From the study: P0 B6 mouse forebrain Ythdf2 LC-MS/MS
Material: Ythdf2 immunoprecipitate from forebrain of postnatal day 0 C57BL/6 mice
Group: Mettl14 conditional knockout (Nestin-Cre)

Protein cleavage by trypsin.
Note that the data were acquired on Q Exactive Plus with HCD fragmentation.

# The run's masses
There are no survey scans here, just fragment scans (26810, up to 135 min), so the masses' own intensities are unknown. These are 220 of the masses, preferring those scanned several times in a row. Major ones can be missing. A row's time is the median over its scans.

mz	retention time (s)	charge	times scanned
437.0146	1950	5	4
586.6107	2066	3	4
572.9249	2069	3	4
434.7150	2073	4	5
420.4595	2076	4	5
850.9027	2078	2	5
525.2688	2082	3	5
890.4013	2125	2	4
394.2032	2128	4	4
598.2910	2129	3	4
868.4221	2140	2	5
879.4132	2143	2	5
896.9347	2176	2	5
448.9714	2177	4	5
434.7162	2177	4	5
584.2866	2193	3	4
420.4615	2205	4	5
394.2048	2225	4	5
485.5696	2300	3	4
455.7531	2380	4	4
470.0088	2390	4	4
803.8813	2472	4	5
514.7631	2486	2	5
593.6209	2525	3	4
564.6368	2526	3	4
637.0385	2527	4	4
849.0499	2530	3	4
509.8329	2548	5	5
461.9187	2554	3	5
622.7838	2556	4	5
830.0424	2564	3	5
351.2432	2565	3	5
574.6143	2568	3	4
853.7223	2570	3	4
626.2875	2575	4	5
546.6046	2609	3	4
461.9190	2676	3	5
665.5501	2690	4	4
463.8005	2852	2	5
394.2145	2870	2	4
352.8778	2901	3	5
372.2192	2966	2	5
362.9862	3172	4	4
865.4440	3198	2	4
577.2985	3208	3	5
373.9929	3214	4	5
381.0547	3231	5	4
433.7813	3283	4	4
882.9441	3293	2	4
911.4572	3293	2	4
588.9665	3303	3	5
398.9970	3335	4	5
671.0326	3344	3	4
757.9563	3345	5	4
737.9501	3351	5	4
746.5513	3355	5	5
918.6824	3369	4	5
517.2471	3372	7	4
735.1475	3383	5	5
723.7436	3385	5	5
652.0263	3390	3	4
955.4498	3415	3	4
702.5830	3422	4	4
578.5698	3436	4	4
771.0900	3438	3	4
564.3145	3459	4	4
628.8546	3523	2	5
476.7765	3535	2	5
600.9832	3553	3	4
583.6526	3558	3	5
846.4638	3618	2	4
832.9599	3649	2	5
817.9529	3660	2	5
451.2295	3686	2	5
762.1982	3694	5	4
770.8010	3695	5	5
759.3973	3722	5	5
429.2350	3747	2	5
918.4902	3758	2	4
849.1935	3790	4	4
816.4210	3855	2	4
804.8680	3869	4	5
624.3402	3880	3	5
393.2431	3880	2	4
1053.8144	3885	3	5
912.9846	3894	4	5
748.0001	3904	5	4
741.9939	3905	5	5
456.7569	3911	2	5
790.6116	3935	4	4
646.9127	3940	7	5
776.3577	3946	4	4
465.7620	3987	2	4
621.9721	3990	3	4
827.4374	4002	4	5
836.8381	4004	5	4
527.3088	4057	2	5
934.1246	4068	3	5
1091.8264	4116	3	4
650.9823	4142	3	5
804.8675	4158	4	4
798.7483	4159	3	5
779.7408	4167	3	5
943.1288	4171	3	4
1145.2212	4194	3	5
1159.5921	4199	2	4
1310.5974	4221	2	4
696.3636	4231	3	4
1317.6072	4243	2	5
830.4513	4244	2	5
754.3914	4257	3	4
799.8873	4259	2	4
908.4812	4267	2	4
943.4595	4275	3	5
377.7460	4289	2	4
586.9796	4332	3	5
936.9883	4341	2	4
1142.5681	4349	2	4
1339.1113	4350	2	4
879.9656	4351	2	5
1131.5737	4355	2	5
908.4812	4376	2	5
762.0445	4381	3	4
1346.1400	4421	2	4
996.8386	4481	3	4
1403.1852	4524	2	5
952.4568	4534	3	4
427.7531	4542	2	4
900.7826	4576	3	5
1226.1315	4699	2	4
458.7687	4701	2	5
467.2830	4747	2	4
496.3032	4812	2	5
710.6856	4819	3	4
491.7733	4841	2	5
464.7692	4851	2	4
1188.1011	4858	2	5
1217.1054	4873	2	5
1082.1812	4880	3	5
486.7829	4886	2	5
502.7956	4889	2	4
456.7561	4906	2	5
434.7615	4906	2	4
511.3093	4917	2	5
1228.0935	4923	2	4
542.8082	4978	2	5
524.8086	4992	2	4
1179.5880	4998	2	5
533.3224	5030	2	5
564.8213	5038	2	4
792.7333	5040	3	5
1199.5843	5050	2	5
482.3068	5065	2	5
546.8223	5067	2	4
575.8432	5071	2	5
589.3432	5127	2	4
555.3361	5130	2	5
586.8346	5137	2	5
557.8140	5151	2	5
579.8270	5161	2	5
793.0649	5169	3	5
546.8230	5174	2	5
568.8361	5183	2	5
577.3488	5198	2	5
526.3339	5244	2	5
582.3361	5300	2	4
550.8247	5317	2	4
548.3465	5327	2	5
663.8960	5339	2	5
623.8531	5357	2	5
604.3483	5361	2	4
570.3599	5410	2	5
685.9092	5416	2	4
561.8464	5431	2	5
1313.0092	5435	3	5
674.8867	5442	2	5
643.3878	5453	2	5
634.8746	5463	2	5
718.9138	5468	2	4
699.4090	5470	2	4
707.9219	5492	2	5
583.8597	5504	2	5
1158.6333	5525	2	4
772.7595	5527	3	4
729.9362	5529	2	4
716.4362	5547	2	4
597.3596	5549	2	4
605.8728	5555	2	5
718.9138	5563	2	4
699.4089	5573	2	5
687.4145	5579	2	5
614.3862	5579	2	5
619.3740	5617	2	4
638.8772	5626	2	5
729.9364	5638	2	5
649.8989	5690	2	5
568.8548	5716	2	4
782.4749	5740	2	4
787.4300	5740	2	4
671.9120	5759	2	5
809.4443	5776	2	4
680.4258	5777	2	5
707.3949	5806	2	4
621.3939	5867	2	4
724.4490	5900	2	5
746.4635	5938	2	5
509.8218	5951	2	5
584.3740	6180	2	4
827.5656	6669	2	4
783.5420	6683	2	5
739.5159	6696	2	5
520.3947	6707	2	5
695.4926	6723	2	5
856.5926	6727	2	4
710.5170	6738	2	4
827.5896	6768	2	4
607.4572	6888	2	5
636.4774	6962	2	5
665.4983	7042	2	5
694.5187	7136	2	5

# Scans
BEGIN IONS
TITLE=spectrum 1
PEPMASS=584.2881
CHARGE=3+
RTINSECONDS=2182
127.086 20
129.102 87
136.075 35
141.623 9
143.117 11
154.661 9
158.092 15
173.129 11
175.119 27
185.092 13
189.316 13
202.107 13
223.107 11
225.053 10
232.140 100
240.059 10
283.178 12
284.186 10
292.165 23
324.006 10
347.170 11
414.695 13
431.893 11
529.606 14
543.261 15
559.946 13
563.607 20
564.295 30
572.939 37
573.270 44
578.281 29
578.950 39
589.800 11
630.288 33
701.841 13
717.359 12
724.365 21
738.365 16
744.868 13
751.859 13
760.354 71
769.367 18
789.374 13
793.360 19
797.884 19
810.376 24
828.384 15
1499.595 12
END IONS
Assignments:
* 175.119 = y1
* 232.140 = y2
* 347.170 = y3
* 810.376 = y7
* 589.800 = y11^2+
* 769.367 = y14^2+
* 158.092 = b2^2+
* 573.270 = b4
* 630.288 = b5
* 828.384 = b7
* 414.695 = b7^2+
* 760.354 = b13^2+
* 543.261 = y5-17
* 793.360 = y7-17
* 751.859 = b13-17^2+
* 578.281 = precursor-18^3+
* 136.075 = immonium Y
Rank 1: [+57.0215]-RTEEGPTLSYGRDGR
Match confidence: tentative, 50%
Alternative assignments: RTE[+57.0215]EGPTLSYGRDGR, doubtful, 10%; RTEE[+57.0215]GPTLSYGRDGR, doubtful, 10%

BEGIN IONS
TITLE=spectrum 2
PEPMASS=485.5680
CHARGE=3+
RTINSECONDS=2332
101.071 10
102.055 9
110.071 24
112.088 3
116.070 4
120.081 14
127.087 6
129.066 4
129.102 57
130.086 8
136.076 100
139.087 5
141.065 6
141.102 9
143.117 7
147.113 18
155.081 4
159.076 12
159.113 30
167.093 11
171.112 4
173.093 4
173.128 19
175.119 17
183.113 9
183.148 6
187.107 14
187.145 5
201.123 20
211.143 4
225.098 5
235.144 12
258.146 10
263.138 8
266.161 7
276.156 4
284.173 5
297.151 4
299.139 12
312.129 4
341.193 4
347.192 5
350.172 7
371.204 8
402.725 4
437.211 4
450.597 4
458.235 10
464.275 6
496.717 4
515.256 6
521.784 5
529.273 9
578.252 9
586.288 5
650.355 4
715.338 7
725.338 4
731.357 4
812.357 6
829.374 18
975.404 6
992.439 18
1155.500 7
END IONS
Assignments:
* 147.113 = y1
* 284.173 = y2
* 371.204 = y3
* 458.235 = y4
* 529.273 = y5
* 715.338 = y6
* 829.374 = y7
* 992.439 = y8
* 496.717 = y8^2+
* 1155.500 = y9
* 578.252 = y9^2+
* 201.123 = b2
* 129.102 = y1-18
* 130.086 = y1-17
* 266.161 = y2-18
* 812.357 = y7-17
* 975.404 = y8-17
* 183.113 = b2-18
* 173.128 = a2
* 141.065 = internal AS-18
* 159.076 = internal AS
* 159.113 = internal SV-28
* 187.107 = internal SV
* 225.098 = internal SH
* 235.144 = internal VY-28
* 263.138 = internal VY
* 312.129 = internal SSH
* 350.172 = internal SVY
* 110.071 = immonium H
* 136.076 = immonium Y
Rank 1: ISVYYNE[+57.0215]ASSHK
Match confidence: leaning, 75%

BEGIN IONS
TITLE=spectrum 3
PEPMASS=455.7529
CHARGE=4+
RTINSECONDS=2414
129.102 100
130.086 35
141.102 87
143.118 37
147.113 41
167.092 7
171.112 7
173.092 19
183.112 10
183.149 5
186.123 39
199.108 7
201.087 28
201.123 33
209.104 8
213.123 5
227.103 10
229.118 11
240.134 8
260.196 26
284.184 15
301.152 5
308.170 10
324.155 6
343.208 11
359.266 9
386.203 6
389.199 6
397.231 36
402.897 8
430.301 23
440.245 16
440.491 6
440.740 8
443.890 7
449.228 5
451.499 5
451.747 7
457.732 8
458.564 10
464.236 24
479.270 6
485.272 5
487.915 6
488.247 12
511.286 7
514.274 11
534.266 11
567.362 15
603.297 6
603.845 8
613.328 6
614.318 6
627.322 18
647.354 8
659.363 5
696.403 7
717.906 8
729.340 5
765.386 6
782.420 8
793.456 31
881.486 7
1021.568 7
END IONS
Assignments:
* 147.113 = y1
* 260.196 = y2
* 359.266 = y3
* 430.301 = y4
* 567.362 = y5
* 284.184 = y5^2+
* 696.403 = y6
* 793.456 = y7
* 397.231 = y7^2+
* 1021.568 = y9
* 511.286 = y9^2+
* 603.845 = y11^2+
* 402.897 = y11^3+
* 717.906 = y13^2+
* 782.420 = y14^2+
* 186.123 = b1
* 386.203 = b3
* 485.272 = b4
* 614.318 = b5
* 457.732 = b8^2+
* 514.274 = b9^2+
* 627.322 = b11^2+
* 464.236 = b12^3+
* 487.915 = b13^3+
* 129.102 = y1-18
* 130.086 = y1-17
* 659.363 = y12-18^2+
* 240.134 = b2-17
* 451.499 = precursor-17^4+
* 143.118 = internal AV-28
* 171.112 = internal AV
* 173.092 = internal AE-28
* 199.108 = internal PE-28
* 201.087 = internal AE
* 201.123 = internal EV-28
* 209.104 = internal HA
* 227.103 = internal PE
* 229.118 = internal EV
* 301.152 = internal GKD
* 308.170 = internal HAV
* 534.266 = internal PEHAV
* 647.354 = internal PEHAVL
* 451.747 = precursor-17^4+ isotope
Rank 1: [+57.0215]-KAEVEGKDLPEHAVLK
Match confidence: leaning, 70%
Alternative assignments: K[+57.0215]AEVEGKDLPEHAVLK, doubtful, 20%

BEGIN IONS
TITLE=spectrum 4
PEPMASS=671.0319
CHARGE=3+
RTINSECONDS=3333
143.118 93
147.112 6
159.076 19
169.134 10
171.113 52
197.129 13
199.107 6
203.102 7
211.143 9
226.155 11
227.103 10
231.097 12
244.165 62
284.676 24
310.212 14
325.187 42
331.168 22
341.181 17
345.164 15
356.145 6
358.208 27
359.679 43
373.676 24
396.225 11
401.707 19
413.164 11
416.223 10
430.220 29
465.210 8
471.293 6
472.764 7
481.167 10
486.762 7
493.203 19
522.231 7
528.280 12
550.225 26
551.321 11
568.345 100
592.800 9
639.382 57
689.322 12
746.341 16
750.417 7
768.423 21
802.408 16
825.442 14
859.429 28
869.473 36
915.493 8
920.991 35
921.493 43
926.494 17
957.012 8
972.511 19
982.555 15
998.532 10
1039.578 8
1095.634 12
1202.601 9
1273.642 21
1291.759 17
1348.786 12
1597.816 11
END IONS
Assignments:
* 147.112 = y1
* 244.165 = y2
* 358.208 = y3
* 471.293 = y4
* 568.345 = y5
* 284.676 = y5^2+
* 639.382 = y6
* 825.442 = y7
* 926.494 = y8
* 1039.578 = y9
* 1348.786 = y12
* 920.991 = y16^2+
* 171.113 = b2
* 859.429 = b8
* 430.220 = b8^2+
* 972.511 = b9
* 486.762 = b9^2+
* 226.155 = y2-18
* 341.181 = y3-17
* 551.321 = y5-17
* 143.118 = a2
* 169.134 = internal PV-28
* 197.129 = internal PV
* 199.107 = internal PE-28
* 211.143 = internal PL
* 227.103 = internal PE
* 310.212 = internal PVL
* 325.187 = internal PLN
* 356.145 = internal PEE
* 396.225 = internal APLN
* 493.203 = internal PEEH
* 689.322 = internal PEEHPV
* 921.493 = y16^2+ isotope
Rank 1: VAPEEHPVLLTE[+57.0215]APLNPK
Match confidence: doubtful, 35%

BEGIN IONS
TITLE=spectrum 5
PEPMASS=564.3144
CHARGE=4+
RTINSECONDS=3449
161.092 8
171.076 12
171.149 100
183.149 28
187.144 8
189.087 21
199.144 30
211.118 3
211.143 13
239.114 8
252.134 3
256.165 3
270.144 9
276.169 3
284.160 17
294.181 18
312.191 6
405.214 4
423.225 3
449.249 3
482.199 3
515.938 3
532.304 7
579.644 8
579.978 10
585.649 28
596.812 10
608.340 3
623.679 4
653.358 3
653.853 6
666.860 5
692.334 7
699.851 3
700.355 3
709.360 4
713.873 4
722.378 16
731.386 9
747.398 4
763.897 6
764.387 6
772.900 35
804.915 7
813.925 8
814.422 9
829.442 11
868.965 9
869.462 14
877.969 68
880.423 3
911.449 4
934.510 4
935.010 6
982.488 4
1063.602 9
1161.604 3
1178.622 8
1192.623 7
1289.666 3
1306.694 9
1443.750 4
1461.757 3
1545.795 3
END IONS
Assignments:
* 294.181 = y2
* 423.225 = y3
* 608.340 = y5
* 1063.602 = y8
* 532.304 = y8^2+
* 1178.622 = y9
* 1306.694 = y10
* 653.853 = y10^2+
* 1443.750 = y11
* 722.378 = y11^2+
* 772.900 = y12^2+
* 829.442 = y13^2+
* 877.969 = y14^2+
* 585.649 = y14^3+
* 934.510 = y15^2+
* 199.144 = b2
* 276.169 = y2-18
* 405.214 = y3-18
* 1161.604 = y9-17
* 1289.666 = y10-17
* 763.897 = y12-18^2+
* 764.387 = y12-17^2+
* 868.965 = y14-18^2+
* 869.462 = y14-17^2+
* 171.149 = a2
* 161.092 = internal ST-28
* 171.076 = internal ST-18
* 183.149 = internal LP-28
* 189.087 = internal ST
* 211.118 = internal TH-28
* 211.143 = internal LP
* 239.114 = internal TH
* 312.191 = internal TLP
* 449.249 = internal PITH
* 482.199 = internal THQD
* 692.334 = internal PITHQD
* 935.010 = y15^2+ isotope
Rank 1: VVSTLPITHQDWLRGKEFK
Match confidence: confident, 99%

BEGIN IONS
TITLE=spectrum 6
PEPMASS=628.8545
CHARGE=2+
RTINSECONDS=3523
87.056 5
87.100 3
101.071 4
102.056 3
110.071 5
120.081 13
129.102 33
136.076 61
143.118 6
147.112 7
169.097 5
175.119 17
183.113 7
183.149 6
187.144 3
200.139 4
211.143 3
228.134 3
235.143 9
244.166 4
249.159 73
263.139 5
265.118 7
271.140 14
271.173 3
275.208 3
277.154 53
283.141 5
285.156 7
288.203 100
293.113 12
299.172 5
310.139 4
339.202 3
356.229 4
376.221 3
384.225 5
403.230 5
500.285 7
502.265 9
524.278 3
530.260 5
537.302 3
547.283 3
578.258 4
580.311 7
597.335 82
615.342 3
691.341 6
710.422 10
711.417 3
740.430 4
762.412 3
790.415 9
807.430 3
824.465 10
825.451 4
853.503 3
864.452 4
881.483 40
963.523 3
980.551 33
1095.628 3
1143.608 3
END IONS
Assignments:
* 175.119 = y1
* 288.203 = y2
* 403.230 = y3
* 500.285 = y4
* 597.335 = y5
* 299.172 = y5^2+
* 710.422 = y6
* 824.465 = y7
* 881.483 = y8
* 980.551 = y9
* 1143.608 = y10
* 277.154 = b2
* 376.221 = b3
* 547.283 = b5
* 271.173 = y2-17
* 580.311 = y5-17
* 807.430 = y7-17
* 864.452 = y8-17
* 963.523 = y9-17
* 530.260 = b5-17
* 249.159 = a2
* 183.149 = internal LP-28
* 200.139 = internal NL-28
* 211.143 = internal LP
* 228.134 = internal NL
* 235.143 = internal YV-28
* 263.139 = internal YV
* 271.140 = internal VGN
* 285.156 = internal GNL
* 310.139 = internal PPD
* 384.225 = internal VGNL
* 87.056 = immonium N
* 136.076 = immonium Y
Rank 1: IYVGNLPPDIR
Match confidence: confident, 99%

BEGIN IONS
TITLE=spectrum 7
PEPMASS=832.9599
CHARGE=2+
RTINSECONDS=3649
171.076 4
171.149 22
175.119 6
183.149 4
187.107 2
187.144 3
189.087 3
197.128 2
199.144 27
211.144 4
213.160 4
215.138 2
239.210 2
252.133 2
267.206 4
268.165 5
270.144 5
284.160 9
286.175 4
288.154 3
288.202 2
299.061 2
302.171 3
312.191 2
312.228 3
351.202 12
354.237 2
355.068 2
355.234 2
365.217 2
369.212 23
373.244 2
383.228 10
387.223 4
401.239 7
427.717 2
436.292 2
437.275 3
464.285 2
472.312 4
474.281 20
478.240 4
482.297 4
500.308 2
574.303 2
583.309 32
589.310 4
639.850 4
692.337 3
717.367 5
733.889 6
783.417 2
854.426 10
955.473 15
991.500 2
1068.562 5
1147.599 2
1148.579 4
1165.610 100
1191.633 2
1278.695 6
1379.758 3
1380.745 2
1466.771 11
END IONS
Against scan 5, this peptide measures about 589.32 Da lighter. Recurring here: that scan's b2. Shifted by that mass, divided by the ion's charge: that scan's y8 to 474.281 (y3 here), y9 to 589.310 (y4 here), y10 to 717.367 (y5 here), y11 to 854.426 (y6 here), y12^2+ to 478.240 (y7^2+ here).
Assignments:
* 175.119 = y1
* 288.202 = y2
* 474.281 = y3
* 589.310 = y4
* 717.367 = y5
* 854.426 = y6
* 955.473 = y7
* 478.240 = y7^2+
* 1068.562 = y8
* 1165.610 = y9
* 583.309 = y9^2+
* 1278.695 = y10
* 639.850 = y10^2+
* 1466.771 = y12
* 733.889 = y12^2+
* 199.144 = b2
* 286.175 = b3
* 387.223 = b4
* 500.308 = b5
* 1191.633 = b11
* 1147.599 = y9-18
* 1148.579 = y9-17
* 574.303 = y9-18^2+
* 268.165 = b3-18
* 369.212 = b4-18
* 482.297 = b5-18
* 171.149 = a2
* 472.312 = a5
* 171.076 = internal ST-18
* 183.149 = internal LP-28
* 187.107 = internal VS
* 187.144 = internal TL-28
* 189.087 = internal ST
* 197.128 = internal TL-18
* 211.144 = internal LP
* 215.138 = internal TL
* 270.144 = internal VST-18
* 284.160 = internal STL-18
* 288.154 = internal VST
* 302.171 = internal STL
* 312.191 = internal TLP
* 401.239 = internal VSTL
* 692.337 = internal PITHQD
Rank 1: VVSTLPITHQDWLR
Match confidence: confident, 99%

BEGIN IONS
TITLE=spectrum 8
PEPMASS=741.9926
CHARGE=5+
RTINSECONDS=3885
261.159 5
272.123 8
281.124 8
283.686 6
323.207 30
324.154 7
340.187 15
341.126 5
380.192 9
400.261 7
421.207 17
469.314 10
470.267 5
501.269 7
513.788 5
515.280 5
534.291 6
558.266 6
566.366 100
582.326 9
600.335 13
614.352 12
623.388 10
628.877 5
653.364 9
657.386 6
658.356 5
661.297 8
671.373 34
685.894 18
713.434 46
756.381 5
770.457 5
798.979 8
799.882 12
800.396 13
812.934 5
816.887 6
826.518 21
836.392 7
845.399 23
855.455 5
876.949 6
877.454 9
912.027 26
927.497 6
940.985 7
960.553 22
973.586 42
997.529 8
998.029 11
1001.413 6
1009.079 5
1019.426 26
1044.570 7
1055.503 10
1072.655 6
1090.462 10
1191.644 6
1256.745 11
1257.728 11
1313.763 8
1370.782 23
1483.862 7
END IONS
Assignments:
* 469.314 = y4
* 566.366 = y5
* 283.686 = y5^2+
* 713.434 = y6
* 826.518 = y7
* 973.586 = y8
* 1072.655 = y9
* 1256.745 = y11
* 628.877 = y11^2+
* 1313.763 = y12
* 657.386 = y12^2+
* 1370.782 = y13
* 685.894 = y13^2+
* 1483.862 = y14
* 798.979 = y15^2+
* 912.027 = y17^2+
* 960.553 = y18^2+
* 1009.079 = y19^2+
* 272.123 = b2
* 501.269 = b4
* 600.335 = b5
* 671.373 = b6
* 855.455 = b8
* 845.399 = b15^2+
* 1055.503 = b19^2+
* 582.326 = b5-18
* 653.364 = b6-18
* 756.381 = b14-18^2+
* 836.392 = b15-18^2+
* 261.159 = internal FI
* 323.207 = internal PPK
* 324.154 = internal PPE
* 340.187 = internal PEL
* 421.207 = internal PPPE
* 534.291 = internal PPPEL
* 661.297 = internal PSTC[+57.0215]SK
Rank 1: [+57.0215]-VDKTVAPSTC[+57.0215]SKPTC[+57.0215]PPPELLGGPSVFIFPPKPK
Match confidence: leaning, 65%
Alternative assignments: VD[+57.0215]KTVAPSTC[+57.0215]SKPTC[+57.0215]PPPELLGGPSVFIFPPKPK, doubtful, 5%

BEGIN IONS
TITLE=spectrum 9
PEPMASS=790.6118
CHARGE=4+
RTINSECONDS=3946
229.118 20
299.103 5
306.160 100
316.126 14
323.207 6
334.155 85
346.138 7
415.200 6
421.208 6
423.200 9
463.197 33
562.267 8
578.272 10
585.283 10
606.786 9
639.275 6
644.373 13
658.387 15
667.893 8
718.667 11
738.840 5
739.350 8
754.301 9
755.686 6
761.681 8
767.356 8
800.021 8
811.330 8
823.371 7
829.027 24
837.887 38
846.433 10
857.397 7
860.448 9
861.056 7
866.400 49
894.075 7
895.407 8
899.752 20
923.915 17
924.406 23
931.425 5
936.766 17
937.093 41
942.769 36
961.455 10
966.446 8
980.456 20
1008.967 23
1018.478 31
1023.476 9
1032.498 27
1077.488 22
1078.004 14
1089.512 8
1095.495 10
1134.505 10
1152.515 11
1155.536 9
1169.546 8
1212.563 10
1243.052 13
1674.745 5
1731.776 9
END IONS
Assignments:
* 644.373 = y5
* 846.433 = y7
* 961.455 = y8
* 1018.478 = y9
* 1212.563 = y10
* 606.786 = y10^2+
* 738.840 = y12^2+
* 767.356 = y13^2+
* 1731.776 = y15
* 866.400 = y15^2+
* 923.915 = y16^2+
* 980.456 = y17^2+
* 1008.967 = y18^2+
* 1077.488 = y19^2+
* 718.667 = y19^3+
* 761.681 = y20^3+
* 800.021 = y21^3+
* 1243.052 = y22^2+
* 829.027 = y22^3+
* 899.752 = y24^3+
* 942.769 = y25^3+
* 334.155 = b2
* 463.197 = b3
* 562.267 = b4
* 857.397 = y15-18^2+
* 306.160 = a2
* 229.118 = internal EV
* 415.200 = internal WEV
* 423.200 = internal HGID
Rank 1: FWEVISDEHGIDPTGTYH[+57.0215]GDSDLQLDR
Match confidence: leaning, 65%

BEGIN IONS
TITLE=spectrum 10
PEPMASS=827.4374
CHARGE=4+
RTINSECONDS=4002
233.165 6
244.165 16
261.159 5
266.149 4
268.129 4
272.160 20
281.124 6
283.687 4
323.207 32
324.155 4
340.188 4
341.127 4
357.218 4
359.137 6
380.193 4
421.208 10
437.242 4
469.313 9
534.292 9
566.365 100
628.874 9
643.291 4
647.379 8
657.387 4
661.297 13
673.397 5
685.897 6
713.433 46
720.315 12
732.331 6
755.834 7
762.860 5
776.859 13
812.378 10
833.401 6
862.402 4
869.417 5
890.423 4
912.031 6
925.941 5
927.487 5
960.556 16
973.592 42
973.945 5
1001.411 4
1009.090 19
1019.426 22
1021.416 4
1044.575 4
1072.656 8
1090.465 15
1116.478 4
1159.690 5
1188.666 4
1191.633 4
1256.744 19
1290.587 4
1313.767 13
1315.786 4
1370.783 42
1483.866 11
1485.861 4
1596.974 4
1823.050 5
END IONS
Assignments:
* 244.165 = y2
* 469.313 = y4
* 566.365 = y5
* 283.687 = y5^2+
* 713.433 = y6
* 357.218 = y6^2+
* 973.592 = y8
* 1072.656 = y9
* 1159.690 = y10
* 1256.744 = y11
* 628.874 = y11^2+
* 1313.767 = y12
* 657.387 = y12^2+
* 1370.783 = y13
* 685.897 = y13^2+
* 1483.866 = y14
* 1596.974 = y15
* 1823.050 = y17
* 912.031 = y17^2+
* 960.556 = y18^2+
* 1009.090 = y19^2+
* 272.160 = b3
* 1290.587 = b12
* 233.165 = internal FI-28
* 261.159 = internal FI
* 323.207 = internal PPK
* 324.155 = internal PPE
* 340.188 = internal PEL
* 341.127 = internal PTC[+57.0215]-18
* 359.137 = internal PTC[+57.0215]
* 421.208 = internal PPPE
* 437.242 = internal PPEL
* 534.292 = internal PPPEL
* 647.379 = internal PPPELL
* 661.297 = internal PSTC[+57.0215]SK
Rank 1: TVAPSTC[+57.0215]SKPTC[+57.0215]PPPELLGGPSVFIFPPKPK
Match confidence: confident, 99%

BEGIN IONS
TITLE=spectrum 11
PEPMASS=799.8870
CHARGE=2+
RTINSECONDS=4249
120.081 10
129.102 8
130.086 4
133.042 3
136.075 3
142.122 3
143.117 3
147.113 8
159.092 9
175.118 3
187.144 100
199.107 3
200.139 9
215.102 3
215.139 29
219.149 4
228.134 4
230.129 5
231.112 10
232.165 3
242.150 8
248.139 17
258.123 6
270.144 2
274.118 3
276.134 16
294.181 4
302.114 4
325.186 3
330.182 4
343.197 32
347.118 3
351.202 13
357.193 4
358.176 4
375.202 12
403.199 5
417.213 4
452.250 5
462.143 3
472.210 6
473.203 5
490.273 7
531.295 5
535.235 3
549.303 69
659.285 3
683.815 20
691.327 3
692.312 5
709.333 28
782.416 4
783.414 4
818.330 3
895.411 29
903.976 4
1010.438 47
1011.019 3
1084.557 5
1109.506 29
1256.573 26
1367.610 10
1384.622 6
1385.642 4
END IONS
Assignments:
* 147.113 = y1
* 294.181 = y2
* 351.202 = y3
* 452.250 = y4
* 549.303 = y5
* 709.333 = y6
* 895.411 = y7
* 1010.438 = y8
* 1109.506 = y9
* 1256.573 = y10
* 1384.622 = y11
* 215.139 = b2
* 343.197 = b3
* 129.102 = y1-18
* 130.086 = y1-17
* 531.295 = y5-18
* 691.327 = y6-18
* 692.312 = y6-17
* 1367.610 = y11-17
* 683.815 = y11-18^2+
* 325.186 = b3-18
* 187.144 = a2
* 199.107 = internal PT
* 215.102 = internal VD
* 242.150 = internal IQ
* 248.139 = internal QF-28
* 274.118 = internal DW-28
* 276.134 = internal QF
* 302.114 = internal DW
* 347.118 = internal WC[+57.0215]
* 375.202 = internal QFV
* 403.199 = internal PTGF
* 462.143 = internal DWC[+57.0215]
* 120.081 = immonium F
* 133.042 = immonium C(cam)
* 159.092 = immonium W
Rank 1: TIQFVDWC[+57.0215]PTGFK
Match confidence: confident, 99%

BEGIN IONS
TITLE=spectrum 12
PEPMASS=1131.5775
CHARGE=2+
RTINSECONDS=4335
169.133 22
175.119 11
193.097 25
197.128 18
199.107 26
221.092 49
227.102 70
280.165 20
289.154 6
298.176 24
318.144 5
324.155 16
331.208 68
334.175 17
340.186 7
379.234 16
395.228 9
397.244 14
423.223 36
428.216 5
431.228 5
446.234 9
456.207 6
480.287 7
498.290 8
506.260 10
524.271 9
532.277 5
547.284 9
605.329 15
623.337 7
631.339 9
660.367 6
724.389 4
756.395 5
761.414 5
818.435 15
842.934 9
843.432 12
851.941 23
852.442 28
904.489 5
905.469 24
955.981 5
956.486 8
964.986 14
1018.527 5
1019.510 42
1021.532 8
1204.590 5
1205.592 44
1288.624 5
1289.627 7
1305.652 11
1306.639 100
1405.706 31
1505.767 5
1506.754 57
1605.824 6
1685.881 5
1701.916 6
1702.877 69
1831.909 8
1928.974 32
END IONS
Assignments:
* 175.119 = y1
* 331.208 = y3
* 446.234 = y4
* 547.284 = y5
* 660.367 = y6
* 761.414 = y7
* 818.435 = y8
* 905.469 = y9
* 1019.510 = y10
* 1205.592 = y11
* 1306.639 = y12
* 1405.706 = y13
* 1506.754 = y14
* 1605.824 = y15
* 1702.877 = y16
* 851.941 = y16^2+
* 1831.909 = y17
* 1928.974 = y18
* 964.986 = y18^2+
* 1021.532 = y19^2+
* 221.092 = b2
* 334.175 = b3
* 431.228 = b4
* 756.395 = b7
* 1288.624 = y12-18
* 842.934 = y16-18^2+
* 843.432 = y16-17^2+
* 955.981 = y18-18^2+
* 193.097 = a2
* 169.133 = internal PV-28
* 197.128 = internal PV
* 199.107 = internal PE-28
* 227.102 = internal PE
* 280.165 = internal PVT-18
* 298.176 = internal PVT
* 324.155 = internal PEP
* 340.186 = internal LPE
* 397.244 = internal PVTV
* 423.223 = internal PEPV
* 498.290 = internal PVTVT
* 524.271 = internal PEPVT
* 623.337 = internal PEPVTV
* 852.442 = y16^2+ isotope
* 956.486 = y18-18^2+ isotope
* 1289.627 = y12-18 isotope
Rank 1: GYLPEPVTVTWNSGTLTN[+0.9840]GVR
Match confidence: confident, 99%

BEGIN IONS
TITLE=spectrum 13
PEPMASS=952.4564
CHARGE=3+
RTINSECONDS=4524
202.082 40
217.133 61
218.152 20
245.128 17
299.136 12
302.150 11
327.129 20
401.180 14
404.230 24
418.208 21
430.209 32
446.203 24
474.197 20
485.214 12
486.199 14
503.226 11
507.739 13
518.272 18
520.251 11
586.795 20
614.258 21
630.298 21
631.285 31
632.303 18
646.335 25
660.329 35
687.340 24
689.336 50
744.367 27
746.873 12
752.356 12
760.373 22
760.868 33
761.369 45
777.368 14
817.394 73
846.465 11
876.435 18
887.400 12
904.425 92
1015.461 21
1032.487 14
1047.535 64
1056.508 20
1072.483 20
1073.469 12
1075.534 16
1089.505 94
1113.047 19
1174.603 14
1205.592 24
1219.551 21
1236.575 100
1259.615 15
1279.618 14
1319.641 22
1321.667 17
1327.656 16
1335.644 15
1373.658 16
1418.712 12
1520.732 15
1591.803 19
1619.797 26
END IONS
Assignments:
* 218.152 = y2
* 404.230 = y3
* 518.272 = y4
* 689.336 = y6
* 760.373 = y7
* 817.394 = y8
* 904.425 = y9
* 1032.487 = y10
* 1089.505 = y11
* 1236.575 = y12
* 1335.644 = y13
* 1056.508 = y19^2+
* 1113.047 = y20^2+
* 1205.592 = y22^2+
* 1327.656 = y24^2+
* 202.082 = b2
* 299.136 = b3
* 446.203 = b4
* 503.226 = b5
* 631.285 = b6
* 744.367 = b7
* 1047.535 = b9
* 1259.615 = b11
* 1373.658 = b12
* 687.340 = b12^2+
* 1520.732 = b13
* 760.868 = b13^2+
* 1619.797 = b14
* 887.400 = y9-17
* 1015.461 = y10-17
* 507.739 = y10-18^2+
* 1072.483 = y11-17
* 1219.551 = y12-17
* 485.214 = b5-18
* 614.258 = b6-17
* 752.356 = b13-17^2+
* 418.208 = a4
* 1591.803 = a14
* 217.133 = internal PF-28
* 245.128 = internal PF
* 302.150 = internal GPF
* 327.129 = internal PDN
* 430.209 = internal PFGQ
* 474.197 = internal PDNF
* 761.369 = b13^2+ isotope
Rank 1: [+57.0215]-SGPFGQIFRPDNFVFGQSGAGNNWAK
Match confidence: leaning, 65%

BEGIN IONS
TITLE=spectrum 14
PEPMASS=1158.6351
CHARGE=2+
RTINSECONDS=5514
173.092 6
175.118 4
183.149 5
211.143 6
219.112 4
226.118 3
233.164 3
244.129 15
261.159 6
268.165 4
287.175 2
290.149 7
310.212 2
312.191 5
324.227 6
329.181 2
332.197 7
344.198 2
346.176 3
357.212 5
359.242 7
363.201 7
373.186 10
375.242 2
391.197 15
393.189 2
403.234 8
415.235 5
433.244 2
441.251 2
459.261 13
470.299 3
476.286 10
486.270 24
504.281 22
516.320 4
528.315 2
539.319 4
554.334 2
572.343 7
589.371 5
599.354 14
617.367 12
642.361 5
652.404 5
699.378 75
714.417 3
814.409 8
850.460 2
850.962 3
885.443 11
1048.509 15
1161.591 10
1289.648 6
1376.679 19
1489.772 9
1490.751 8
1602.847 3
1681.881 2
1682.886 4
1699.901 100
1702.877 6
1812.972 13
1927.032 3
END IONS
Assignments:
* 175.118 = y1
* 359.242 = y3
* 642.361 = y6
* 699.378 = y7
* 814.409 = y8
* 885.443 = y9
* 1048.509 = y10
* 1161.591 = y11
* 1289.648 = y12
* 1376.679 = y13
* 1489.772 = y14
* 1602.847 = y15
* 1699.901 = y16
* 850.460 = y16^2+
* 1812.972 = y17
* 173.092 = b2
* 244.129 = b3
* 391.197 = b4
* 504.281 = b5
* 617.367 = b6
* 714.417 = b7
* 1681.881 = y16-18
* 1682.886 = y16-17
* 226.118 = b3-18
* 373.186 = b4-18
* 486.270 = b5-18
* 599.354 = b6-18
* 363.201 = a4
* 476.286 = a5
* 589.371 = a6
* 183.149 = internal LP-28
* 211.143 = internal LP
* 219.112 = internal AF
* 233.164 = internal FL-28
* 261.159 = internal FL
* 290.149 = internal AAF
* 324.227 = internal LLP
* 329.181 = internal LSQ
* 332.197 = internal AFL
* 403.234 = internal AAFL
* 539.319 = internal PILSQ
* 652.404 = internal PILSQI
* 850.962 = y16^2+ isotope
Rank 1: TAAFLLPILSQIYADGPGEALR
Match confidence: confident, 99%

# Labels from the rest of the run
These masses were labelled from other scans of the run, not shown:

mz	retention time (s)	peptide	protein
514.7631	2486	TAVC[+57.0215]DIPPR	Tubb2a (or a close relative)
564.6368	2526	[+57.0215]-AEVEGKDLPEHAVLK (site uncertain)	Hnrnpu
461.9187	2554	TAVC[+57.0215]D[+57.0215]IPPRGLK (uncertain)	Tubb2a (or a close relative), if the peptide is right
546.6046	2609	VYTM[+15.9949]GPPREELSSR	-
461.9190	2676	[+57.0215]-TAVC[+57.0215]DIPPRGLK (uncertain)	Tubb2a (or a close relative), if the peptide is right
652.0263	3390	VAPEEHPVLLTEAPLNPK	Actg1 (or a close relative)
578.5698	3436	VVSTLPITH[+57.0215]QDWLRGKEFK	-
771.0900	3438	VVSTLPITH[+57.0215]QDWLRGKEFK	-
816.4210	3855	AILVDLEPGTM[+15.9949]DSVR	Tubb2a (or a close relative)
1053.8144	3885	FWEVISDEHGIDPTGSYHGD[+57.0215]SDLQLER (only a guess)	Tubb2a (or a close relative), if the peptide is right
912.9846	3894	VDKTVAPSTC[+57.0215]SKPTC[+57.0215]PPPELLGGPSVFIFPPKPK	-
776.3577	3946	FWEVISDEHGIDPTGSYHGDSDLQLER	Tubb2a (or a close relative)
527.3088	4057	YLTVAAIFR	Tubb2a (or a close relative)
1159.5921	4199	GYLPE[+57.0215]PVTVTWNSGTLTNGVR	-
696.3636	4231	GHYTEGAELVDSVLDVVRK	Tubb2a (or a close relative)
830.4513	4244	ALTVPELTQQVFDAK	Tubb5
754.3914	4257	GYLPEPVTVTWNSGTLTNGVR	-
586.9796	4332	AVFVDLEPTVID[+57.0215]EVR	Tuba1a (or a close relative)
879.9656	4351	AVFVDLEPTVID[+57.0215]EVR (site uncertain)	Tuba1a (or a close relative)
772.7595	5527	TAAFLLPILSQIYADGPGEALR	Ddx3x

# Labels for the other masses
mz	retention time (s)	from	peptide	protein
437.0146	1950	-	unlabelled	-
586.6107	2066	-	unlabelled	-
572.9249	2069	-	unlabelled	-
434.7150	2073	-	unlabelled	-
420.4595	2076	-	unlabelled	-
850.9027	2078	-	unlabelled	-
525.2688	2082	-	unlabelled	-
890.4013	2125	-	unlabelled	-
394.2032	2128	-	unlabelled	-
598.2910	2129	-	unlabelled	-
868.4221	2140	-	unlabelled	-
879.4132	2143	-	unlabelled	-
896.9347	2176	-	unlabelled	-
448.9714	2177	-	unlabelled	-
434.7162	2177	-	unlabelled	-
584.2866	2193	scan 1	[+57.0215]-RTEEGPTLSYGRDGR (only a guess)	Matr3, if the peptide is right
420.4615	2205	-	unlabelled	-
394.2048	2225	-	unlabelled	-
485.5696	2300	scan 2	ISVYYNE[+57.0215]ASSHK (uncertain)	Tubb3, if the peptide is right
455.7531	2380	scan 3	[+57.0215]-KAEVEGKDLPEHAVLK (site uncertain)	Hnrnpu
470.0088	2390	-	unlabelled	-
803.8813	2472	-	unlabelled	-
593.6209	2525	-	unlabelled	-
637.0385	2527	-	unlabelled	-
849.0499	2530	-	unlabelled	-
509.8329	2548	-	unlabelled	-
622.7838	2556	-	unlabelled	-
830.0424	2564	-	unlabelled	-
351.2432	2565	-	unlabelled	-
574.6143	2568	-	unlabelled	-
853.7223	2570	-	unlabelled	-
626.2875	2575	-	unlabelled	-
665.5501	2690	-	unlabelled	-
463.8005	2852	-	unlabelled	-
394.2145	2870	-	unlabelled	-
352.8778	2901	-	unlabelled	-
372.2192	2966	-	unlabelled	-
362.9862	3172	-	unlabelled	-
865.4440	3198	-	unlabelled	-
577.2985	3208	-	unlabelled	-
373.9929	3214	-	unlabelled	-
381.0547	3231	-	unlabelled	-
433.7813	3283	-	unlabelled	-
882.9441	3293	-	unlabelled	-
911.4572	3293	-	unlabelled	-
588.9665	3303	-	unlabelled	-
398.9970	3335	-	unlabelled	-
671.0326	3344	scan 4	VAPEEHPVLLTE[+57.0215]APLNPK (only a guess)	Actg1 (or a close relative), if the peptide is right
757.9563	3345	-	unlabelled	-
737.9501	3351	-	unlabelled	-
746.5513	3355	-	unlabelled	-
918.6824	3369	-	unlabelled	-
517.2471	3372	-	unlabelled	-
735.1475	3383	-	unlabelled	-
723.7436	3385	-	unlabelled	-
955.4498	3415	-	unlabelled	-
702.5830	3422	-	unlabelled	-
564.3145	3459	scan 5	VVSTLPITHQDWLRGKEFK	-
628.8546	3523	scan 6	IYVGNLPPDIR	Srsf1
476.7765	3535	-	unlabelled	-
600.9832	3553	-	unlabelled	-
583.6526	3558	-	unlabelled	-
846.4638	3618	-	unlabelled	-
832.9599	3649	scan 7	VVSTLPITHQDWLR	-
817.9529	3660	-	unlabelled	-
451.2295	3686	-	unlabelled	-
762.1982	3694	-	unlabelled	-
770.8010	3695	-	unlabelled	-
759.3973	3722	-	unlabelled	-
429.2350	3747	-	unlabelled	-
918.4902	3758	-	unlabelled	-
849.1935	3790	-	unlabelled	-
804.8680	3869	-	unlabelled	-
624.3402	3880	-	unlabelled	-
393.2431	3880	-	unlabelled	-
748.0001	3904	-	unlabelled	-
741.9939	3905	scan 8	[+57.0215]-VDKTVAPSTC[+57.0215]SKPTC[+57.0215]PPPELLGGPSVFIFPPKPK (uncertain)	-
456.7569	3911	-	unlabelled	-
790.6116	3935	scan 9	FWEVISDEHGIDPTGTYH[+57.0215]GDSDLQLDR (uncertain)	Tubb5, if the peptide is right
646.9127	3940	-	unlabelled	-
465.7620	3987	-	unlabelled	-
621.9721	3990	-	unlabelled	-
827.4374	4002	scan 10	TVAPSTC[+57.0215]SKPTC[+57.0215]PPPELLGGPSVFIFPPKPK	-
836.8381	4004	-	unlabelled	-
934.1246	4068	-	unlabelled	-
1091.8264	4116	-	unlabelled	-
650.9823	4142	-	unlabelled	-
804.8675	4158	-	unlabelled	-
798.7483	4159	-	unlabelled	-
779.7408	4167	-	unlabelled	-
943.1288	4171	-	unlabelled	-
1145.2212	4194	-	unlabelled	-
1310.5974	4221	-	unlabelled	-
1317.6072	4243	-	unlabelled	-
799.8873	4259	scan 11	TIQFVDWC[+57.0215]PTGFK	Tuba1a (or a close relative)
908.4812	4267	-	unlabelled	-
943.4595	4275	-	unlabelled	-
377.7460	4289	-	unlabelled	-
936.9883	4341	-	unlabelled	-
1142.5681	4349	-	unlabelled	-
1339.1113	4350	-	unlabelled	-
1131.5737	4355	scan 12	GYLPEPVTVTWNSGTLTN[+0.9840]GVR	-
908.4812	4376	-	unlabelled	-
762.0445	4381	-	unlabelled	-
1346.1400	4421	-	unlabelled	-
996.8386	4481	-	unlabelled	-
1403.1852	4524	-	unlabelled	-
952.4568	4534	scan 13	[+57.0215]-SGPFGQIFRPDNFVFGQSGAGNNWAK (uncertain)	Tubb2a (or a close relative), if the peptide is right
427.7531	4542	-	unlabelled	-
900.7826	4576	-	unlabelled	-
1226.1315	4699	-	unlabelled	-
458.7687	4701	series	likely a PEG-type polymer or detergent, one of a series with steps of C2H4O	-
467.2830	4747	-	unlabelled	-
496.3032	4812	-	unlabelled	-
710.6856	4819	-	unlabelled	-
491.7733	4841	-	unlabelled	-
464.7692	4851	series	likely a PEG-type polymer or detergent, one of a series with steps of C2H4O	-
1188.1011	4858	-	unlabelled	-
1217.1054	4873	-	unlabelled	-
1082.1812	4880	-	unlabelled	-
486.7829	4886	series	likely a PEG-type polymer or detergent, one of a series with steps of C2H4O	-
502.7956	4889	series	likely a PEG-type polymer or detergent, one of a series with steps of C2H4O	-
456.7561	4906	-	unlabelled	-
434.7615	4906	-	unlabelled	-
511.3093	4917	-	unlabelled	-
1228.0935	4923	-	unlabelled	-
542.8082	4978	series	likely a PEG-type polymer or detergent, one of a series with steps of C2H4O	-
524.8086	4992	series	likely a PEG-type polymer or detergent, one of a series with steps of C2H4O	-
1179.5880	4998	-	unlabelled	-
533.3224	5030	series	likely a PEG-type polymer or detergent, one of a series with steps of C2H4O	-
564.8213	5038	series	likely a PEG-type polymer or detergent, one of a series with steps of C2H4O	-
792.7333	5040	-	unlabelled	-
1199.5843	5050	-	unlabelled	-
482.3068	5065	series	likely a PEG-type polymer or detergent, one of a series with steps of C2H4O	-
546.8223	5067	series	likely a PEG-type polymer or detergent, one of a series with steps of C2H4O	-
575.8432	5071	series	likely a PEG-type polymer or detergent, one of a series with steps of C2H4O	-
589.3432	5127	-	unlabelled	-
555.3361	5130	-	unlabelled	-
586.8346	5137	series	likely a PEG-type polymer or detergent, one of a series with steps of C2H4O	-
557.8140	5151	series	likely a PEG-type polymer or detergent, one of a series with steps of C2H4O	-
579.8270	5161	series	likely a PEG-type polymer or detergent, one of a series with steps of C2H4O	-
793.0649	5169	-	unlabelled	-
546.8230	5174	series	likely a PEG-type polymer or detergent, one of a series with steps of C2H4O	-
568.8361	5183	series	likely a PEG-type polymer or detergent, one of a series with steps of C2H4O	-
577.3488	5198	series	likely a PEG-type polymer or detergent, one of a series with steps of C2H4O	-
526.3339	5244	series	likely a PEG-type polymer or detergent, one of a series with steps of C2H4O	-
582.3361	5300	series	likely a PEG-type polymer or detergent, one of a series with steps of C2H4O	-
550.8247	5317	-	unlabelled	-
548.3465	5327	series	likely a PEG-type polymer or detergent, one of a series with steps of C2H4O	-
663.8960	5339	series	likely a PEG-type polymer or detergent, one of a series with steps of C2H4O	-
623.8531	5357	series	likely a PEG-type polymer or detergent, one of a series with steps of C2H4O	-
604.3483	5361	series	likely a PEG-type polymer or detergent, one of a series with steps of C2H4O	-
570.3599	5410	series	likely a PEG-type polymer or detergent, one of a series with steps of C2H4O	-
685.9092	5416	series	likely a PEG-type polymer or detergent, one of a series with steps of C2H4O	-
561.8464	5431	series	likely a PEG-type polymer or detergent, one of a series with steps of C2H4O	-
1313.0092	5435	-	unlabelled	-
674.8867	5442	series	likely a PEG-type polymer or detergent, one of a series with steps of C2H4O	-
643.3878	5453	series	likely a PEG-type polymer or detergent, one of a series with steps of C2H4O	-
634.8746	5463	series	likely a PEG-type polymer or detergent, one of a series with steps of C2H4O	-
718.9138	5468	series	likely a PEG-type polymer or detergent, one of a series with steps of C2H4O	-
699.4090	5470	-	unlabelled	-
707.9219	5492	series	likely a PEG-type polymer or detergent, one of a series with steps of C2H4O	-
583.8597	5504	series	likely a PEG-type polymer or detergent, one of a series with steps of C2H4O	-
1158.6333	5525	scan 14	TAAFLLPILSQIYADGPGEALR	Ddx3x
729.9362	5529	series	likely a PEG-type polymer or detergent, one of a series with steps of C2H4O	-
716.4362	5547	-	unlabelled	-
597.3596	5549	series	likely a PEG-type polymer or detergent, one of a series with steps of C2H4O	-
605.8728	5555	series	likely a PEG-type polymer or detergent, one of a series with steps of C2H4O	-
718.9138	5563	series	likely a PEG-type polymer or detergent, one of a series with steps of C2H4O	-
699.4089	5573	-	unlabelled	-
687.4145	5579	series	likely a PEG-type polymer or detergent, one of a series with steps of C2H4O	-
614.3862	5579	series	likely a PEG-type polymer or detergent, one of a series with steps of C2H4O	-
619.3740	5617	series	likely a PEG-type polymer or detergent, one of a series with steps of C2H4O	-
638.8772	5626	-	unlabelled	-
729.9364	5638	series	likely a PEG-type polymer or detergent, one of a series with steps of C2H4O	-
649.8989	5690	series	likely a PEG-type polymer or detergent, one of a series with steps of C2H4O	-
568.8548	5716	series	likely a PEG-type polymer or detergent, one of a series with steps of C2H4O	-
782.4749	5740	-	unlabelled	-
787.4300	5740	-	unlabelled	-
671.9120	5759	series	likely a PEG-type polymer or detergent, one of a series with steps of C2H4O	-
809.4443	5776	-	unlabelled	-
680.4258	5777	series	likely a PEG-type polymer or detergent, one of a series with steps of C2H4O	-
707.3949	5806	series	likely a PEG-type polymer or detergent, one of a series with steps of C2H4O	-
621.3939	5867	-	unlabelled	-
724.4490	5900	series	likely a PEG-type polymer or detergent, one of a series with steps of C2H4O	-
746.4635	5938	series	likely a PEG-type polymer or detergent, one of a series with steps of C2H4O	-
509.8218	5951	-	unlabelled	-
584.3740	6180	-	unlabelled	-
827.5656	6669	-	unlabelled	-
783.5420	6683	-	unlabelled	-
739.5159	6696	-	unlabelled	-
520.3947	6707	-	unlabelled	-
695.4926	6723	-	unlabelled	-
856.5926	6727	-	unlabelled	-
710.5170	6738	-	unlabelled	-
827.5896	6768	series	likely a PEG-type polymer or detergent, one of a series with steps of C2H4O	-
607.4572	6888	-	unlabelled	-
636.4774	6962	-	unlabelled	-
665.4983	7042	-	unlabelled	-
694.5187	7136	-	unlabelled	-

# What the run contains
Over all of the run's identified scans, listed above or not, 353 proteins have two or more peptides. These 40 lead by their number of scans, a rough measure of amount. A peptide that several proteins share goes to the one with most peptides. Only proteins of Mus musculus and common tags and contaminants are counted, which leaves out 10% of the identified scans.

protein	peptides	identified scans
Tubulin beta-2A chain (Tubb2a, Q7TMM9)	37	229
Tubulin alpha-1A chain (Tuba1a, P68369) (or a close relative)	34	171
Myosin-10 (Myh10, Q61879)	58	118
Albumin (ALB, P02769, Bos taurus), a common contaminant	35	104
Heterogeneous nuclear ribonucleoprotein U (Hnrnpu, Q8VEK3)	26	81
Keratin, type II cytoskeletal 1 (KRT1, P04264, Homo sapiens), a common contaminant	26	59
Vimentin (Vim, P20152)	26	58
Tubulin beta-3 chain (Tubb3, Q9ERD7)	15	58
Matrin-3 (Matr3, Q8K310)	22	55
Actin, cytoplasmic 2 (Actg1, P63260)	18	52
Probable ATP-dependent RNA helicase DDX5 (Ddx5, Q61656)	25	51
Dihydropyrimidinase-related protein 2 (Dpysl2, O08553)	24	49
Microtubule-associated protein 1B (Map1b, P14873)	31	46
Large ribosomal subunit protein uL4 (Rpl4, Q9D8E6)	18	39
Alpha-internexin (Ina, P46660)	21	38
Dihydropyrimidinase-related protein 3 (Dpysl3, Q62188)	15	38
Transitional endoplasmic reticulum ATPase (Vcp, Q01853)	24	37
Splicing factor, proline- and glutamine-rich (Sfpq, Q8VIJ6)	16	37
Dihydropyrimidinase-related protein 1 (Crmp1, P97427)	18	34
Large ribosomal subunit protein uL3 (Rpl3, P27659)	11	34
Tubulin beta-5 chain (Tubb5, P99024)	10	34
Microtubule-associated protein 2 (Map2, P20357)	17	32
ATP synthase F(1) complex subunit alpha, mitochondrial (Atp5f1a, Q03265)	16	32
ATP-dependent RNA helicase DDX3X (Ddx3x, Q62167)	15	32
Apoptotic chromatin condensation inducer in the nucleus (Acin1, Q9JIX8)	15	30
Probable ATP-dependent RNA helicase DDX17 (Ddx17, Q501J6)	14	29
Bcl-2-associated transcription factor 1 (Bclaf1, Q8K019)	17	28
Dihydropyrimidinase-related protein 5 (Dpysl5, Q9EQF6)	13	28
ATP-dependent RNA helicase A (Dhx9, O70133)	22	27
Serine/threonine-protein kinase DCLK1 (Dclk1, Q9JLM8)	17	27
Scaffold attachment factor B1 (Safb, D3YXK2)	14	27
Heterogeneous nuclear ribonucleoprotein H (Hnrnph1, O35737)	9	27
Keratin, type I cytoskeletal 9 (KRT9, P35527, Homo sapiens), a common contaminant	15	25
Core histone macro-H2A.1 (Macroh2a1, Q9QZQ8)	12	25
Non-POU domain-containing octamer-binding protein (Nono, Q99K48)	11	24
Tubulin beta-2B chain (Tubb2b, Q9CWF2)	2	24
Keratin, type I cytoskeletal 10 (KRT10, P13645, Homo sapiens), a common contaminant	16	23
Heterogeneous nuclear ribonucleoprotein U-like protein 2 (Hnrnpul2, Q00PI9)	15	22
Heterogeneous nuclear ribonucleoprotein M (Hnrnpm, Q9D0E1)	13	22
Histone H1.4 (H1-4, P43274)	12	22